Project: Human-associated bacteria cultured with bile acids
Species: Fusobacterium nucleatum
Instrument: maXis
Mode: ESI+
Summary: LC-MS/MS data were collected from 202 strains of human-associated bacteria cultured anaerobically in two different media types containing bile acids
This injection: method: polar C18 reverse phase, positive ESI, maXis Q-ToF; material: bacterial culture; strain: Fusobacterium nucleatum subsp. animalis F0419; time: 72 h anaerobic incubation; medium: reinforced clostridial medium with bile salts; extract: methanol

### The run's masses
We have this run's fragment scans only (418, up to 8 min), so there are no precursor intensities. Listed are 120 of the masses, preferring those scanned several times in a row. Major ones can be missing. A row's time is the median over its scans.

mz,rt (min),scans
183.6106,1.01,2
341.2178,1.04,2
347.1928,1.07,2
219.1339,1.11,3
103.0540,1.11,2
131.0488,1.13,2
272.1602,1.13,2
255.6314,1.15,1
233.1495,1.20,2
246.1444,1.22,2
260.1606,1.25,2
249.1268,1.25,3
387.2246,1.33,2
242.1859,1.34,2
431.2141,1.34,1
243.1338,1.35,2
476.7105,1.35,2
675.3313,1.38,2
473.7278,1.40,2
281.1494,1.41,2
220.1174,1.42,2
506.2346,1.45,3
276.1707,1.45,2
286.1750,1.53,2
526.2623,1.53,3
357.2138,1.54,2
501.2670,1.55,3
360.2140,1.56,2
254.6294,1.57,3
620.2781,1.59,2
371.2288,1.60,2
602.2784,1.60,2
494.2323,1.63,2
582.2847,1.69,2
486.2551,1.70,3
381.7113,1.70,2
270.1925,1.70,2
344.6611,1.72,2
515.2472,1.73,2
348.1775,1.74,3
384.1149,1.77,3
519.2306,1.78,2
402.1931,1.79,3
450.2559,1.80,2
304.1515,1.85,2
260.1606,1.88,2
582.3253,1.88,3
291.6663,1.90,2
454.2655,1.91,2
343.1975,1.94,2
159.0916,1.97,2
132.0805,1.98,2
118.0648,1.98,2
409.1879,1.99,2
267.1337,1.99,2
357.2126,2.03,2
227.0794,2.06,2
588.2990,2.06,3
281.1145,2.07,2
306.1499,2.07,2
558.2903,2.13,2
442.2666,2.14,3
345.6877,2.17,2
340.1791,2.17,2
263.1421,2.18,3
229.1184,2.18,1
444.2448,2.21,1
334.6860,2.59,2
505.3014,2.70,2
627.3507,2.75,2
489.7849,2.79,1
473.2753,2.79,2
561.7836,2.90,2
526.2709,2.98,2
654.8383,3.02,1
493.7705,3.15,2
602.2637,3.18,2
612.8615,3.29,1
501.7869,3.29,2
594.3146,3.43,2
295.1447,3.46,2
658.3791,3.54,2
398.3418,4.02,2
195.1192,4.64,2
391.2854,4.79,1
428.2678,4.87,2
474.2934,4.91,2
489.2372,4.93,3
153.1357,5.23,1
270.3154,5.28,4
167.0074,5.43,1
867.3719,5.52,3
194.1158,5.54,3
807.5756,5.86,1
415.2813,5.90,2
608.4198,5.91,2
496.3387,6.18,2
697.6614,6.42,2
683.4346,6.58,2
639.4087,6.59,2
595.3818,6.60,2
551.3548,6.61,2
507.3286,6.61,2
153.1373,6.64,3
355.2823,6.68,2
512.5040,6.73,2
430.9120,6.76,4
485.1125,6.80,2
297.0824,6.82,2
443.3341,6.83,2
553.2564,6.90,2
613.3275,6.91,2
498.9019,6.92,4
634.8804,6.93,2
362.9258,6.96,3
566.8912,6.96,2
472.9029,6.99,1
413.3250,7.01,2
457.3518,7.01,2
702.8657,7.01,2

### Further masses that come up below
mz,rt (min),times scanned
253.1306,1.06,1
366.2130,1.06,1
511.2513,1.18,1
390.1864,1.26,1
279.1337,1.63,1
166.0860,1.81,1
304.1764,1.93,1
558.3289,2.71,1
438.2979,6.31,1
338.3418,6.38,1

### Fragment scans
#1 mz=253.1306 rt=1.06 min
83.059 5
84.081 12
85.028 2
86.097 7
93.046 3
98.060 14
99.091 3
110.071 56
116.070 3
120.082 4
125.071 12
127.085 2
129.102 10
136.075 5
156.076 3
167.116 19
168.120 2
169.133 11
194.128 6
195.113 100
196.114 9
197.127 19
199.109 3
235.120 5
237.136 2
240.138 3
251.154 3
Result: Tentatively Pro-His, O=C(O)C(Cc1cnc[nH]1)NC(=O)C1CCCN1 or a related isomer (C11H16N4O3, [M+H]+). Likely class: Carboxylic acids and derivatives.
Peak formulas, by exact mass:
  m/z 83.059 C4H7N2+ (loss of C7H10N2O3)
  m/z 84.081 C5H10N+ (loss of C6H7N3O3)
  m/z 86.097 C5H12N+ (loss of C6H5N3O3)
  m/z 98.060 C5H8NO+ (loss of C6H9N3O2)
  m/z 110.071 C5H8N3+ (loss of C6H9NO3)
  m/z 125.071 C6H9N2O+ (loss of C5H8N2O2)
  m/z 129.102 C6H13N2O+ (loss of C5H4N2O2)
  m/z 169.133 C9H17N2O+ (loss of C2N2O2)
  m/z 194.128 C10H16N3O+ (loss of CHNO2)
  m/z 195.113 C10H15N2O2+ (loss of CH2N2O)
  m/z 197.127 C10H17N2O2+ (loss of CN2O)
  m/z 235.120 C11H15N4O2+ (loss of H2O)
Structure candidates for C11H16N4O3 [M+H]+, most likely first:
  Pro-His, O=C(O)C(Cc1cnc[nH]1)NC(=O)C1CCCN1 39%
  Histidylproline, NC(Cc1c[nH]cn1)C(=O)N1CCCC1C(=O)O 6%
  other 55%

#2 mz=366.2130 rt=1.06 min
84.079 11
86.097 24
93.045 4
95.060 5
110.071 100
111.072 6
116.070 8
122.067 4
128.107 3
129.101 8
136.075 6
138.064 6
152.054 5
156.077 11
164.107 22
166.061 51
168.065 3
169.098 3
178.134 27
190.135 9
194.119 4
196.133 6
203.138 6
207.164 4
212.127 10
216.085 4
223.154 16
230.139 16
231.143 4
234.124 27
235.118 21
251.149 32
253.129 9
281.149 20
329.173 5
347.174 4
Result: Tentatively CCC(C)C(N)C(=O)NC(Cc1cnc[nH]1)C(=O)N1CCCC1C(=O)O or a related isomer (C17H27N5O4, [M+H]+).
Peak formulas, by exact mass:
  m/z 86.097 C5H12N+
  m/z 95.060 C5H7N2+
  m/z 110.071 C5H8N3+
  m/z 116.070 C5H10NO2+
  m/z 136.075 C8H10NO+
  m/z 156.077 C6H10N3O2+
  m/z 164.107 C10H14NO+
  m/z 166.061 C7H8N3O2+
  m/z 178.134 C10H16N3+ (loss of C7H12N2O4)
  m/z 190.135 C11H16N3+ (loss of C6H12N2O4)
  m/z 196.133 C11H18NO2+ (loss of C6H10N4O2)
  m/z 212.127 C11H18NO3+ (loss of C6H10N4O)
  m/z 223.154 C11H19N4O+ (loss of C6H9NO3)
  m/z 234.124 C12H16N3O2+ (loss of C5H12N2O2)
  m/z 235.118 C11H15N4O2+ (loss of C6H13NO2)
  m/z 251.149 C12H19N4O2+ (loss of C5H9NO2)
  m/z 253.129 C11H17N4O3+ (loss of C6H11NO)
  m/z 281.149 C14H21N2O4+ (loss of C3H7N3)

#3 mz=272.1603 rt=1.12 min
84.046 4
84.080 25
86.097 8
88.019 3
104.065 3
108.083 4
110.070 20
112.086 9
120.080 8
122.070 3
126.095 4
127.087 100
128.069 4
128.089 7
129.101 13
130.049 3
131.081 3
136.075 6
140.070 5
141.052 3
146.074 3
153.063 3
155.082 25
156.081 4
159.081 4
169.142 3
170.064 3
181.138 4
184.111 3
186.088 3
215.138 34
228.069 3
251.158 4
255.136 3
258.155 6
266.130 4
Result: Tentatively Gly-Pro-Val, CC(C)C(NC(=O)C1CCCN1C(=O)CN)C(=O)O or a related isomer (C12H21N3O4, [M+H]+).
Peak formulas, by exact mass:
  m/z 86.097 C5H12N+ (loss of C7H10N2O4)
  m/z 110.070 C5H8N3+ (loss of C7H14O4)
  m/z 112.086 C5H10N3+ (loss of C7H12O4)
  m/z 120.080 C8H10N+ (loss of C4H12N2O4)
  m/z 127.087 C6H11N2O+ (loss of C6H11NO3)
  m/z 136.075 C8H10NO+ (loss of C4H12N2O3)
  m/z 140.070 C7H10NO2+ (loss of C5H12N2O2)
  m/z 155.082 C7H11N2O2+ (loss of C5H11NO2)
  m/z 159.081 C11H11O+

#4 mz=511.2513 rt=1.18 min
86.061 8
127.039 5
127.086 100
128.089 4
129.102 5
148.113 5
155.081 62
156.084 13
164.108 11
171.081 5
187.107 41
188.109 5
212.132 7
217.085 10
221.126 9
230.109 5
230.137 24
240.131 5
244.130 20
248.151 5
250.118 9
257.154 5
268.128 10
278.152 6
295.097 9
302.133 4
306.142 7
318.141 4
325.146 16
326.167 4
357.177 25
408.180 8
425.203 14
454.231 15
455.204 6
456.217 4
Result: Tentatively CC(NC(=O)C1CCCN1C(=O)CNC(=O)C1CC(O)CN1C(=O)C1CCCN1C(=O)CN)C(=O)O or a related isomer (C22H34N6O8, [M+H]+).
Peak formulas, by exact mass:
  m/z 86.061 C4H8NO+
  m/z 127.039 C6H7O3+
  m/z 127.086 C6H11N2O+
  m/z 129.102 C6H13N2O+
  m/z 148.113 C10H14N+
  m/z 155.081 C7H11N2O2+
  m/z 164.108 C10H14NO+
  m/z 171.081 C12H11O+
  m/z 217.085 C13H13O3+
  m/z 240.131 C6H18N5O5+
  m/z 248.151 C12H18N5O+
  m/z 250.118 C12H16N3O3+
  m/z 257.154 C17H21O2+
  m/z 318.141 C11H20N5O6+ (loss of C11H15NO2)
  m/z 325.146 C9H21N6O7+ (loss of C13H14O)
  m/z 326.167 C10H24N5O7+ (loss of C12H11NO)
  m/z 357.177 C15H25N4O6+ (loss of C7H10N2O2)
  m/z 425.203 C19H29N4O7+ (loss of C3H6N2O)
  m/z 454.231 C20H32N5O7+ (loss of C2H3NO)

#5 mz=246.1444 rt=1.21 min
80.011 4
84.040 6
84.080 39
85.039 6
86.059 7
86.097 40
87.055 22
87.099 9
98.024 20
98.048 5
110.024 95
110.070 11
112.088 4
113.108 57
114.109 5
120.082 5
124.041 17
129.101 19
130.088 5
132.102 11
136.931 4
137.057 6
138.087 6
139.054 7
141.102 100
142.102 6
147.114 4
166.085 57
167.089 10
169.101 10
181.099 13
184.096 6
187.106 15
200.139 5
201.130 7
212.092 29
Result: Tentatively Asn-Leu, CC(C)CC(NC(=O)C(N)CC(N)=O)C(=O)O or a related isomer (C10H19N3O4, [M+H]+). Likely class: Carboxylic acids and derivatives.
Peak formulas, by exact mass:
  m/z 84.080 C5H10N+ (loss of C5H10N2O4)
  m/z 85.039 C3H5N2O+ (loss of C7H15NO3)
  m/z 86.059 C4H8NO+ (loss of C6H12N2O3)
  m/z 86.097 C5H12N+ (loss of C5H8N2O4)
  m/z 87.055 C3H7N2O+ (loss of C7H13NO3)
  m/z 98.024 C4H4NO2+ (loss of C6H16N2O2)
  m/z 110.024 C5H4NO2+
  m/z 113.108 C6H13N2+ (loss of C4H7NO4)
  m/z 132.102 C6H14NO2+ (loss of C4H6N2O2)
  m/z 137.057 C3H9N2O4+ (loss of C7H11N)
  m/z 138.087 C3H12N3O3+ (loss of C7H8O)
  m/z 141.102 C7H13N2O+ (loss of C3H7NO3)
  m/z 147.114 C6H15N2O2+ (loss of C4H5NO2)
  m/z 166.085 C9H12NO2+
  m/z 184.096 C9H14NO3+ (loss of CH6N2O)
  m/z 200.139 C9H18N3O2+ (loss of CH2O2)

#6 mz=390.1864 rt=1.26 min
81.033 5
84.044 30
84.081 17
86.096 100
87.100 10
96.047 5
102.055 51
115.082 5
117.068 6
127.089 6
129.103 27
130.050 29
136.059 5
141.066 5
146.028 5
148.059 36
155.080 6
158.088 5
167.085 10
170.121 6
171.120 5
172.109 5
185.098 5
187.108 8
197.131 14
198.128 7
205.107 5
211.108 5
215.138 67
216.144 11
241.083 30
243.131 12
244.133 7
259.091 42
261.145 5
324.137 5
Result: Tentatively Leu-Glu-Glu, CC(C)CC(N)C(=O)NC(CCC(=O)O)C(=O)NC(CCC(=O)O)C(=O)O or a related isomer (C16H27N3O8, [M+H]+). Likely class: Polypeptides.
Peak formulas, by exact mass:
  m/z 81.033 C5H5O+
  m/z 84.044 C4H6NO+
  m/z 84.081 C5H10N+
  m/z 86.096 C5H12N+
  m/z 102.055 C4H8NO2+
  m/z 129.103 C6H13N2O+
  m/z 130.050 C5H8NO3+
  m/z 141.066 C6H9N2O2+
  m/z 167.085 C13H11+
  m/z 187.108 C8H15N2O3+
  m/z 198.128 C14H16N+
  m/z 205.107 C9H17O5+ (loss of C7H11N3O3)
  m/z 211.108 C10H15N2O3+ (loss of C6H13NO5)
  m/z 215.138 C10H19N2O3+ (loss of C6H9NO5)
  m/z 241.083 C10H13N2O5+ (loss of C6H15NO3)
  m/z 244.133 C15H18NO2+
  m/z 259.091 C10H15N2O6+ (loss of C6H13NO2)
  m/z 261.145 C11H21N2O5+ (loss of C5H7NO3)
Structure candidates for C16H27N3O8 [M+H]+, most likely first:
  Leu-Glu-Glu, CC(C)CC(N)C(=O)NC(CCC(=O)O)C(=O)NC(CCC(=O)O)C(=O)O 40%
  Ile-Glu-Glu, CCC(C)C(N)C(=O)NC(CCC(=O)O)C(=O)NC(CCC(=O)O)C(=O)O 6%
  other 54%

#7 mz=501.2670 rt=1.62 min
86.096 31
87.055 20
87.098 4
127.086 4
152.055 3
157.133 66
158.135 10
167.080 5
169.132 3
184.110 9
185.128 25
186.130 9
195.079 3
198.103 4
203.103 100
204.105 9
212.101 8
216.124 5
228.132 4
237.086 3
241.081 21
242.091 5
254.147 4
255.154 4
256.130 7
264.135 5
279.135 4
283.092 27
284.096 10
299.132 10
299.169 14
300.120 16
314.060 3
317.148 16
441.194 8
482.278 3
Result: C21H37N6O8+; most likely C21H36N6O8 as [M+H]+. No structure assigned. Likely class: Polypeptides.
Peak formulas, by exact mass:
  m/z 86.096 C5H12N+
  m/z 87.055 C3H7N2O+
  m/z 157.133 C8H17N2O+
  m/z 185.128 C9H17N2O2+
  m/z 198.103 C12H12N3+
  m/z 241.081 C10H13N2O5+
  m/z 256.130 C11H18N3O4+
  m/z 264.135 C13H18N3O3+
  m/z 283.092 C12H15N2O6+
  m/z 299.132 C7H19N6O7+
  m/z 317.148 C14H23NO7+•
Structure candidates for C21H36N6O8 [M+H]+, most likely first:
  CC(C)CC(NC(=O)C(C)N)C(=O)NC(CC(N)=O)C(=O)N1CCCC1C(=O)NC(CO)C(=O)O (in silico) 7%
  CCC(C)C(NC(=O)C(C)N)C(=O)NC(CC(N)=O)C(=O)N1CCCC1C(=O)NC(CO)C(=O)O (in silico) 4%
  other 89%

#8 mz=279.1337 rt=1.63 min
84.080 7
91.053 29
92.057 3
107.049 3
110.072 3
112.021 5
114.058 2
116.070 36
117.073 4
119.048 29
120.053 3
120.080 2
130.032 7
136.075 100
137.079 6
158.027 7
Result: Tentative: tyrosyl-proline (C14H18N2O4, [M+H]+), NC(Cc1ccc(O)cc1)C(=O)N1CCCC1C(=O)O, or a close isomer. Class: Organic acids and derivatives / Carboxylic acids and derivatives.
Peak formulas, by exact mass:
  m/z 91.053 C7H7+ (loss of C7H12N2O4)
  m/z 116.070 C5H10NO2+ (loss of C9H9NO2)
  m/z 119.048 C8H7O+ (loss of C6H12N2O3)
  m/z 136.075 C8H10NO+ (loss of C6H9NO3)

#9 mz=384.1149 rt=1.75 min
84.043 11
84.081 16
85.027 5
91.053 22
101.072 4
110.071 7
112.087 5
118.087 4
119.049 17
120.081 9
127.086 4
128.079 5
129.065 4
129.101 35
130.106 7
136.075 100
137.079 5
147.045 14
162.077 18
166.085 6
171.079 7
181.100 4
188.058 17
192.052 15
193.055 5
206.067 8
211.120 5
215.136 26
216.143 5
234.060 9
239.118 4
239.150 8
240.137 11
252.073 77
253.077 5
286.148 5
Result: [M+H]+ of C14H17N5O8, probably S-N6-succinyladenosine, O=C(O)CC(Nc1ncnc2c1ncn2C1OC(CO)C(O)C1O)C(=O)O. Likely class: Purine nucleosides.
Peak formulas, by exact mass:
  m/z 84.081 C5H10N+
  m/z 91.053 C7H7+
  m/z 110.071 C5H8N3+
  m/z 112.087 C5H10N3+
  m/z 119.049 C8H7O+
  m/z 120.081 C8H10N+
  m/z 127.086 C6H11N2O+
  m/z 136.075 C8H10NO+
  m/z 192.052 C7H6N5O2+ (loss of C7H12O6)
  m/z 206.067 C8H8N5O2+ (loss of C6H10O6)
  m/z 211.120 C9H15N4O2+ (loss of C5H3NO6)
  m/z 234.060 C8H12NO7+ (loss of C6H6N4O)
  m/z 252.073 C9H10N5O4+ (piece *n1cnc2c(NC(CC(=O)O)C(=O)O)ncnc21)
Structure candidates for C14H17N5O8 [M+H]+, most likely first:
  S-N6-succinyladenosine, O=C(O)CC(Nc1ncnc2c1ncn2C1OC(CO)C(O)C1O)C(=O)O 79%
  other 21%

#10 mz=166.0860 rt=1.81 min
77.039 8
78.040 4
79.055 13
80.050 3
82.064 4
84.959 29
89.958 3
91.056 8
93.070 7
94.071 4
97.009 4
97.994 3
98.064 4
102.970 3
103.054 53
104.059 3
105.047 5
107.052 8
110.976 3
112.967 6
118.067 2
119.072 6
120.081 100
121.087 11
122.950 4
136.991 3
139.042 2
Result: [M+H]+ of C9H11NO2, probably Phenylalanine, NC(Cc1ccccc1)C(=O)O.
Peak formulas, by exact mass:
  m/z 77.039 C6H5+ phenyl
  m/z 79.055 C6H7+ (piece *c1ccccc1)
  m/z 93.070 C7H9+ (piece *Cc1ccccc1)
  m/z 103.054 C8H7+ (loss of CH5NO2)
  m/z 120.081 C8H10N+ phenylalanine immonium
Structure candidates for C9H11NO2 [M+H]+, most likely first:
  Phenylalanine, NC(Cc1ccccc1)C(=O)O 86%
  other 14%

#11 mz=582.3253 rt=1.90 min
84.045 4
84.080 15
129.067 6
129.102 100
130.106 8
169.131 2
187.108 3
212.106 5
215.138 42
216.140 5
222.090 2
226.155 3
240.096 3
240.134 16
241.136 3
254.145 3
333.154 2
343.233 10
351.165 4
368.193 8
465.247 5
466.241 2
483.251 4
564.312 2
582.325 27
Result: C26H44N7O8+; most likely C26H43N7O8 as [M+H]+. No structure assigned. Likely class: Polypeptides.
Peak formulas, by exact mass:
  m/z 84.080 C5H10N+
  m/z 129.102 C6H13N2O+
  m/z 240.134 C11H18N3O3+
  m/z 343.233 C16H31N4O4+
  m/z 368.193 C16H26N5O5+
  m/z 582.325 C26H44N7O8+ (precursor)

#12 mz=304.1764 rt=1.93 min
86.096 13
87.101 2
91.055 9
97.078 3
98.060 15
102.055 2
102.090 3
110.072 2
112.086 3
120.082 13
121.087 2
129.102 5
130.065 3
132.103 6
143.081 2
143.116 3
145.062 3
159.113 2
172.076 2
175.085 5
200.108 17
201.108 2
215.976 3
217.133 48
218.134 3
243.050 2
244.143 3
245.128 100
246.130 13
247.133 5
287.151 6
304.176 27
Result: [M+H]+ of C15H21N5O2; probably N=C(N)NCCCC1NC(=O)C(Cc2ccccc2)NC1=O or a near isomer. Likely class: Carboxylic acids and derivatives.
Peak formulas, by exact mass:
  m/z 86.096 C5H12N+
  m/z 98.060 C5H8NO+
  m/z 129.102 C6H13N2O+ (loss of C9H9N3O)
  m/z 132.103 C6H14NO2+ (loss of C9H8N4)
  m/z 217.133 C13H17N2O+ (loss of C2H5N3O)
  m/z 245.128 C14H17N2O2+ (loss of CH5N3)
  m/z 287.151 C15H19N4O2+ (loss of NH3)
  m/z 304.176 C15H22N5O2+ (precursor)

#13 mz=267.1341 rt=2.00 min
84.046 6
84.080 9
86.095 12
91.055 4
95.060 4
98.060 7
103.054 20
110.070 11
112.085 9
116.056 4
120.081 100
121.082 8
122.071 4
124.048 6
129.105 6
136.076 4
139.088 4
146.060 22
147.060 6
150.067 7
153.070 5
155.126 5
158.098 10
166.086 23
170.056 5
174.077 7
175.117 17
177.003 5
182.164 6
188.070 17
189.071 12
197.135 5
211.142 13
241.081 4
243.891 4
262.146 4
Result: Tentatively H-Thr-Phe-OH, CC(O)C(N)C(=O)NC(Cc1ccccc1)C(=O)O or a related isomer (C13H18N2O4, [M+H]+). Likely class: Carboxylic acids and derivatives.
Peak formulas, by exact mass:
  m/z 86.095 C5H12N+ (loss of C8H7NO4)
  m/z 91.055 C7H7+ (loss of C6H12N2O4)
  m/z 98.060 C5H8NO+ (loss of C8H11NO3)
  m/z 103.054 C8H7+ (loss of C5H12N2O4)
  m/z 120.081 C8H10N+ (loss of C5H9NO4)
  m/z 146.060 C9H8NO+ (loss of C4H11NO3)
  m/z 153.070 C12H9+
  m/z 166.086 C9H12NO2+ (loss of C4H7NO2)
  m/z 188.070 C11H10NO2+
Structure candidates for C13H18N2O4 [M+H]+, most likely first:
  H-Thr-Phe-OH, CC(O)C(N)C(=O)NC(Cc1ccccc1)C(=O)O 7%
  2-(2-hydroxypropylcarbamoylamino)-3-phenylpropanoic acid, CC(O)CNC(=O)NC(Cc1ccccc1)C(=O)O 3%
  other 90%

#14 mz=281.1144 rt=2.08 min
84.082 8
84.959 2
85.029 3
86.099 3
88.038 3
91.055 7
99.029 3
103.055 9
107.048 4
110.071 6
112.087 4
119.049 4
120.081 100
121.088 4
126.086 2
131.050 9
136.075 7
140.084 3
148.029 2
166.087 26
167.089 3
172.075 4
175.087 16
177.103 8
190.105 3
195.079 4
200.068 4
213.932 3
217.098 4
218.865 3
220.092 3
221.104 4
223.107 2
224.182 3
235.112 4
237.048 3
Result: [M+H]+ of C13H16N2O5: Asp-Phe, NC(CC(=O)O)C(=O)NC(Cc1ccccc1)C(=O)O, or an isomer much like it. Likely class: Carboxylic acids and derivatives.
Peak formulas, by exact mass:
  m/z 91.055 C7H7+ (loss of C6H10N2O5)
  m/z 103.055 C8H7+ (loss of C5H10N2O5)
  m/z 119.049 C8H7O+ (loss of C5H10N2O4)
  m/z 120.081 C8H10N+ (loss of C5H7NO5)
  m/z 131.050 C9H7O+ (loss of C4H10N2O4)
  m/z 136.075 C8H10NO+ (loss of C5H7NO4)
  m/z 172.075 C11H10NO+ (loss of C2H7NO4)
  m/z 175.087 C10H11N2O+ (loss of C3H6O4)

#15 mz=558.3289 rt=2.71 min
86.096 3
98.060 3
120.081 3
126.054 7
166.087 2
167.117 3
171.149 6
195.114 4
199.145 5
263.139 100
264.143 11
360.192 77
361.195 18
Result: [M+H]+ of C29H43N5O6; probably CC(C)C(N)C(=O)NC(C(=O)N1CCCC1C(=O)N1CCCC1C(=O)NC(Cc1ccccc1)C(=O)O)C(C)C or a near isomer. Likely class: Polypeptides.
Peak formulas, by exact mass:
  m/z 126.054 C6H8NO2+
  m/z 171.149 C9H19N2O+
  m/z 199.145 C10H19N2O2+
  m/z 263.139 C14H19N2O3+
  m/z 360.192 C19H26N3O4+ (loss of C10H18N2O2)

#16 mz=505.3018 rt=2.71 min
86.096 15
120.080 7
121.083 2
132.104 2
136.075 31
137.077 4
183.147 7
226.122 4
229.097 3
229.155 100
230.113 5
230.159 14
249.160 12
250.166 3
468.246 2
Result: Tentatively CCC(C)C(NC(=O)C1CCCN1C(=O)C(NC(=O)C(N)Cc1ccc(O)cc1)C(C)CC)C(=O)O or a related isomer (C26H40N4O6, [M+H]+).
Peak formulas, by exact mass:
  m/z 86.096 C5H12N+
  m/z 120.080 C8H10N+
  m/z 136.075 C8H10NO+
  m/z 229.155 C11H21N2O3+
  m/z 230.113 C9H16N3O4+
  m/z 249.160 C14H21N2O2+
Structure candidates for C26H40N4O6 [M+H]+, most likely first:
  CCC(C)C(NC(=O)C1CCCN1C(=O)C(NC(=O)C(N)Cc1ccc(O)cc1)C(C)CC)C(=O)O 38%
  CCC(C)C(NC(=O)C1CCCN1C(=O)C(CC(C)C)NC(=O)C(N)Cc1ccc(O)cc1)C(=O)O (in silico) 3%
  CCC(C)C(NC(=O)C(N)Cc1ccc(O)cc1)C(=O)N1CCCC1C(=O)NC(CC(C)C)C(=O)O (in silico) 3%
  other 56%

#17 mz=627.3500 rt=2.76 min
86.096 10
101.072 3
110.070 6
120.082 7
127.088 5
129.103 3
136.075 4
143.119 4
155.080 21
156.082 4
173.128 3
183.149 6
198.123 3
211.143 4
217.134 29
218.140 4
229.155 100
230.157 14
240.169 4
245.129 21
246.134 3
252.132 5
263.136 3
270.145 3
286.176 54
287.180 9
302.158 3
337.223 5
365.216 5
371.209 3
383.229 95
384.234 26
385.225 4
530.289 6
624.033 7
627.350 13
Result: [M+H]+ of C32H46N6O7; probably Isoleucine, L-prolyl-phenylalanyl-prolylglycyl-prolyl-, CCC(C)C(NC(=O)C1CCCN1C(=O)CNC(=O)C1CCCN1C(=O)C(Cc1ccccc1)NC(=O)C1CCCN1)C(=O)O or a near isomer. Likely class: Polypeptides.
Peak formulas, by exact mass:
  m/z 86.096 C5H12N+
  m/z 136.075 C8H10NO+
  m/z 155.080 C5H9N5O+•
  m/z 183.149 C10H19N2O+
  m/z 217.134 C13H17N2O+
  m/z 229.155 C11H21N2O3+
  m/z 245.129 C14H17N2O2+
  m/z 286.176 C13H24N3O4+
  m/z 383.229 C18H31N4O5+
  m/z 627.350 C32H47N6O7+ (precursor)

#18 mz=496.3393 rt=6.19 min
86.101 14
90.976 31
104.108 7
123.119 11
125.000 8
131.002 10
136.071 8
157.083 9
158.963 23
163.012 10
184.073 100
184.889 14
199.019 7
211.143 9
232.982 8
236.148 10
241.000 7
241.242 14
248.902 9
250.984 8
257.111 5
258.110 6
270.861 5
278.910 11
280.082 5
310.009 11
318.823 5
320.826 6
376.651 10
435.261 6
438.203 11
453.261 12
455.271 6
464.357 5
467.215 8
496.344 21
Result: LPC 16:0, C24H50NO7P, [M+H]+; lysophosphatidylcholine by its class-specific fragments.
Peak formulas, by exact mass:
  m/z 125.000 C2H6O4P+
  m/z 184.073 C5H15NO4P+
  m/z 258.110 C8H21NO6P+
  m/z 496.344 C24H51NO7P+ (precursor)

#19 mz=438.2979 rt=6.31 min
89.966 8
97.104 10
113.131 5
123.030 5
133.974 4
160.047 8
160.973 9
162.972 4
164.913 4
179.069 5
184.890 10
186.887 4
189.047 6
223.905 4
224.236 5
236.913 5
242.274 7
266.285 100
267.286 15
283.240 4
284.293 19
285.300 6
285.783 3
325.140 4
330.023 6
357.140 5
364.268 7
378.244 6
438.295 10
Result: A weak lead: LPE O-16:1, C21H44NO6P, [M+H]+.
Peak formulas, by exact mass:
  m/z 224.236 C15H30N+
  m/z 266.285 C18H36N+ (loss of C3H9O6P)
  m/z 284.293 C18H38NO+ (loss of C3H7O5P)
  m/z 438.295 C21H45NO6P+ (precursor)

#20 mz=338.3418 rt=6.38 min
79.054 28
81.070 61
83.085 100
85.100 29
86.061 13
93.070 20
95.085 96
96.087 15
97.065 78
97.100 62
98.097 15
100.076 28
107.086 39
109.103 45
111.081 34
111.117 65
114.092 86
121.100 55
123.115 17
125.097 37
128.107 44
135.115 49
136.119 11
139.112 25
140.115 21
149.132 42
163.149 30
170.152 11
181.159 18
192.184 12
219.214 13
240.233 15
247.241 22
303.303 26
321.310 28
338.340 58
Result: A weak lead: FA 22:1 amide, C22H43NO, [M+H]+.
Peak formulas, by exact mass:
  m/z 79.054 C6H7+
  m/z 81.070 C6H9+
  m/z 83.085 C6H11+
  m/z 86.061 C4H8NO+
  m/z 93.070 C7H9+
  m/z 95.085 C7H11+
  m/z 97.065 C6H9O+
  m/z 98.097 C6H12N+
  m/z 100.076 C5H10NO+
  m/z 107.086 C8H11+
  m/z 111.081 C7H11O+
  m/z 111.117 C8H15+
  m/z 114.092 C6H12NO+
  m/z 128.107 C7H14NO+
  m/z 139.112 C9H15O+ (loss of C13H29N)
  m/z 149.132 C11H17+
  m/z 163.149 C12H19+
  m/z 181.159 C12H21O+ (loss of C10H23N)
  m/z 240.233 C15H30NO+ (loss of C7H14)
  m/z 303.303 C22H39+ (loss of H2O + NH3)
  m/z 338.340 C22H44NO+ (precursor)

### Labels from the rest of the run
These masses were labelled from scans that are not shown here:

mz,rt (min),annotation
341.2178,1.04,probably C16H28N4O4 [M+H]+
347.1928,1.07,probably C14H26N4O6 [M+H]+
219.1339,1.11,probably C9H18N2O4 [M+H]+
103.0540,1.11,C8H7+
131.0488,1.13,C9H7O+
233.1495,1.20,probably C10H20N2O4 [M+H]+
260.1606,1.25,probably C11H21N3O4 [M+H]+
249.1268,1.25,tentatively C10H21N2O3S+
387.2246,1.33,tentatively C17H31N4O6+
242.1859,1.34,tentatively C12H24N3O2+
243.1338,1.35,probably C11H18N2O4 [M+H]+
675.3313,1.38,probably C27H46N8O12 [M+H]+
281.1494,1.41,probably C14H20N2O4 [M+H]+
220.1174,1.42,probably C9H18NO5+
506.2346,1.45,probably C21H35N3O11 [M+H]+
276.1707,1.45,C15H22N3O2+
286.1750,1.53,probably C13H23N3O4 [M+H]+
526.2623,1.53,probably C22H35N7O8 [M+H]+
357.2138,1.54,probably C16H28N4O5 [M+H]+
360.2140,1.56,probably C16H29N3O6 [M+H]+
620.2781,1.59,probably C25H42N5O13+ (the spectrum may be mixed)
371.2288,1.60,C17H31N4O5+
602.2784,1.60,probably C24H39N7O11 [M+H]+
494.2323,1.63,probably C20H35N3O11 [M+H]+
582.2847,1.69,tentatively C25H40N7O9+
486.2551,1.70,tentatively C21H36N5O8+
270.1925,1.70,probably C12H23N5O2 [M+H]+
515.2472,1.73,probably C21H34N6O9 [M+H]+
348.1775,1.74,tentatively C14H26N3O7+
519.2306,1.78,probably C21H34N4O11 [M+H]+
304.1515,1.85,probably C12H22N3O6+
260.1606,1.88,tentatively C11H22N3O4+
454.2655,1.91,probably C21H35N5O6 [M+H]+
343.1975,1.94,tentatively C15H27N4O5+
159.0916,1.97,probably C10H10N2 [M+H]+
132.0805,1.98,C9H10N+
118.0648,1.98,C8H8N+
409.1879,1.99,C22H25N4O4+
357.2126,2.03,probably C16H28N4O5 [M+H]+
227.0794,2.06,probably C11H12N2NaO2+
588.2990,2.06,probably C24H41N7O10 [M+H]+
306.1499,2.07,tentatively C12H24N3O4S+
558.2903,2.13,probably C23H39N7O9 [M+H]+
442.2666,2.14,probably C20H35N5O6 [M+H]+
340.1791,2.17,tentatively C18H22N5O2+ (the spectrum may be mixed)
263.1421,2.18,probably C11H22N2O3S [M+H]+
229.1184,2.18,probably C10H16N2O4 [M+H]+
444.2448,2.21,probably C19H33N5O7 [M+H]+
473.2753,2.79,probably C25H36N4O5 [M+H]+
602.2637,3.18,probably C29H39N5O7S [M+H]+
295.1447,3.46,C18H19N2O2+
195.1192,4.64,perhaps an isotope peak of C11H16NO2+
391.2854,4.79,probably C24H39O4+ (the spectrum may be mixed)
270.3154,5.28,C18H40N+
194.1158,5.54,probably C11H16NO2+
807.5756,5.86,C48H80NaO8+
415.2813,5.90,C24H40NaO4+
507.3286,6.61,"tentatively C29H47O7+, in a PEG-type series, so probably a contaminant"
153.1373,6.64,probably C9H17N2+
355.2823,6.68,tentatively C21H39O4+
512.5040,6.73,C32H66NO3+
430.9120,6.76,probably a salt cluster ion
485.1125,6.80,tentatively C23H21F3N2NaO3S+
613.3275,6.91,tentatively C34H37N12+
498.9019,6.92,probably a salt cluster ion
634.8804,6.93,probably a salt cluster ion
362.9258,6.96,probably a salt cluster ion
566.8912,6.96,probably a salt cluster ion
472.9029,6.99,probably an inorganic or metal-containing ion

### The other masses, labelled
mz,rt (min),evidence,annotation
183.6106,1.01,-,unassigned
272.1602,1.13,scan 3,"tentatively Gly-Pro-Val or an isomer, C12H21N3O4 [M+H]+"
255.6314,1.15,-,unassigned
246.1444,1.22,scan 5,"tentatively Asn-Leu or an isomer, C10H19N3O4 [M+H]+"
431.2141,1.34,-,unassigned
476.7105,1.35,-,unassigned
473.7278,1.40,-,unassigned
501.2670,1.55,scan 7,probably C21H36N6O8 [M+H]+
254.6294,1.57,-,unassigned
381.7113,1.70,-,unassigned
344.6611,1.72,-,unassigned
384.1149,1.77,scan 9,"likely S-N6-succinyladenosine, C14H17N5O8 [M+H]+"
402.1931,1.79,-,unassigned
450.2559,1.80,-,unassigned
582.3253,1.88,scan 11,probably C26H43N7O8 [M+H]+
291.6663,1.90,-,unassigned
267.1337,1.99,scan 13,"tentatively H-Thr-Phe-OH or an isomer, C13H18N2O4 [M+H]+"
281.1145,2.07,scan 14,"Asp-Phe or an isomer, C13H16N2O5 [M+H]+"
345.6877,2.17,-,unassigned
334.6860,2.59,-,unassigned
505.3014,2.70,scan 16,"tentatively CCC(C)C(NC(=O)C1CCCN1C(=O)C(NC(=O)C(N)Cc1ccc(O)cc1)C(C)CC)C(=O)O or an isomer, C26H40N4O6 [M+H]+"
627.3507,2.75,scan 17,"likely Isoleucine, L-prolyl-phenylalanyl-prolylglycyl-prolyl- or an isomer, C32H46N6O7 [M+H]+"
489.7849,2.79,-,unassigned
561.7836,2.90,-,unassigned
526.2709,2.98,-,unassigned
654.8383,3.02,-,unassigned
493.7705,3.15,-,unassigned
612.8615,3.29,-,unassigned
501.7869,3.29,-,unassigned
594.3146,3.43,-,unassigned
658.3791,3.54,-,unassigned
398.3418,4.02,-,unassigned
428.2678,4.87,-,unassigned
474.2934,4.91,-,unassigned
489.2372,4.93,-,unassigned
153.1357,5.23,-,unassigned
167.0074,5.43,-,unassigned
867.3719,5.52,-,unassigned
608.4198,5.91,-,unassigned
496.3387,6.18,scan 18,"LPC 16:0, C24H50NO7P [M+H]+"
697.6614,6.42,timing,"probably [2M+Na]+ of the molecule that gives 338.3418 (tentatively FA 22:1 amide), usually a lab contaminant"
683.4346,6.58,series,"likely an ethoxylated polymer, in a series 44.026 Da apart in neutral mass"
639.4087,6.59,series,"likely an ethoxylated polymer, in a series 44.026 Da apart in neutral mass"
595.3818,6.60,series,"likely an ethoxylated polymer, in a series 44.026 Da apart in neutral mass"
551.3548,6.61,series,"likely an ethoxylated polymer, in a series 44.026 Da apart in neutral mass"
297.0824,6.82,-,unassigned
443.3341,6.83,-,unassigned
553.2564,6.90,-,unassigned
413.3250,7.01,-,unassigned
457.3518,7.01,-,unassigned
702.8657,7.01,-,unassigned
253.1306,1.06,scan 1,"tentatively Pro-His or an isomer, C11H16N4O3 [M+H]+"
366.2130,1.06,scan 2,"tentatively CCC(C)C(N)C(=O)NC(Cc1cnc[nH]1)C(=O)N1CCCC1C(=O)O or an isomer, C17H27N5O4 [M+H]+"
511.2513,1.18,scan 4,"tentatively CC(NC(=O)C1CCCN1C(=O)CNC(=O)C1CC(O)CN1C(=O)C1CCCN1C(=O)CN)C(=O)O or an isomer, C22H34N6O8 [M+H]+"
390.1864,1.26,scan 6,"tentatively Leu-Glu-Glu or an isomer, C16H27N3O8 [M+H]+"
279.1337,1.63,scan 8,"tentatively tyrosyl-proline or an isomer, C14H18N2O4 [M+H]+"
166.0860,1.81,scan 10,"likely Phenylalanine, C9H11NO2 [M+H]+"
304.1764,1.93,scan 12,"likely N=C(N)NCCCC1NC(=O)C(Cc2ccccc2)NC1=O or an isomer, C15H21N5O2 [M+H]+"
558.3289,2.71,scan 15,"likely CC(C)C(N)C(=O)NC(C(=O)N1CCCC1C(=O)N1CCCC1C(=O)NC(Cc1ccccc1)C(=O)O)C(C)C or an isomer, C29H43N5O6 [M+H]+"
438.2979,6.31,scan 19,"tentatively LPE O-16:1, C21H44NO6P [M+H]+"
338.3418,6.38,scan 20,"tentatively FA 22:1 amide, C22H43NO [M+H]+, usually a lab contaminant"

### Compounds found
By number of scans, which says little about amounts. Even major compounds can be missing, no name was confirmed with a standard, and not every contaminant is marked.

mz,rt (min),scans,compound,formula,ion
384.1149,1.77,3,likely S-N6-succinyladenosine,C14H17N5O8,[M+H]+
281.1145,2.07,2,Asp-Phe or an isomer,C13H16N2O5,[M+H]+
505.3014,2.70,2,tentatively CCC(C)C(NC(=O)C1CCCN1C(=O)C(NC(=O)C(N)Cc1ccc(O)cc1)C(C)CC)C(=O)O or an isomer,C26H40N4O6,[M+H]+
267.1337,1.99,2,tentatively H-Thr-Phe-OH or an isomer,C13H18N2O4,[M+H]+
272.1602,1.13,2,tentatively Gly-Pro-Val or an isomer,C12H21N3O4,[M+H]+
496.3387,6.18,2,LPC 16:0,C24H50NO7P,[M+H]+
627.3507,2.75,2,"likely Isoleucine, L-prolyl-phenylalanyl-prolylglycyl-prolyl- or an isomer",C32H46N6O7,[M+H]+
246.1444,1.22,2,tentatively Asn-Leu or an isomer,C10H19N3O4,[M+H]+
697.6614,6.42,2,"tentatively FA 22:1 amide, usually a lab contaminant",C22H43NO,probably [2M+Na]+
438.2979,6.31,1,tentatively LPE O-16:1,C21H44NO6P,[M+H]+
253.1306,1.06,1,tentatively Pro-His or an isomer,C11H16N4O3,[M+H]+
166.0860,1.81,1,likely Phenylalanine,C9H11NO2,[M+H]+
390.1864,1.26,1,tentatively Leu-Glu-Glu or an isomer,C16H27N3O8,[M+H]+
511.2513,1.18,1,tentatively CC(NC(=O)C1CCCN1C(=O)CNC(=O)C1CC(O)CN1C(=O)C1CCCN1C(=O)CN)C(=O)O or an isomer,C22H34N6O8,[M+H]+
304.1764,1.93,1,likely N=C(N)NCCCC1NC(=O)C(Cc2ccccc2)NC1=O or an isomer,C15H21N5O2,[M+H]+
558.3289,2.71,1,likely CC(C)C(N)C(=O)NC(C(=O)N1CCCC1C(=O)N1CCCC1C(=O)NC(Cc1ccccc1)C(=O)O)C(C)C or an isomer,C29H43N5O6,[M+H]+
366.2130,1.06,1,tentatively CCC(C)C(N)C(=O)NC(Cc1cnc[nH]1)C(=O)N1CCCC1C(=O)O or an isomer,C17H27N5O4,[M+H]+
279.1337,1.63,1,tentatively tyrosyl-proline or an isomer,C14H18N2O4,[M+H]+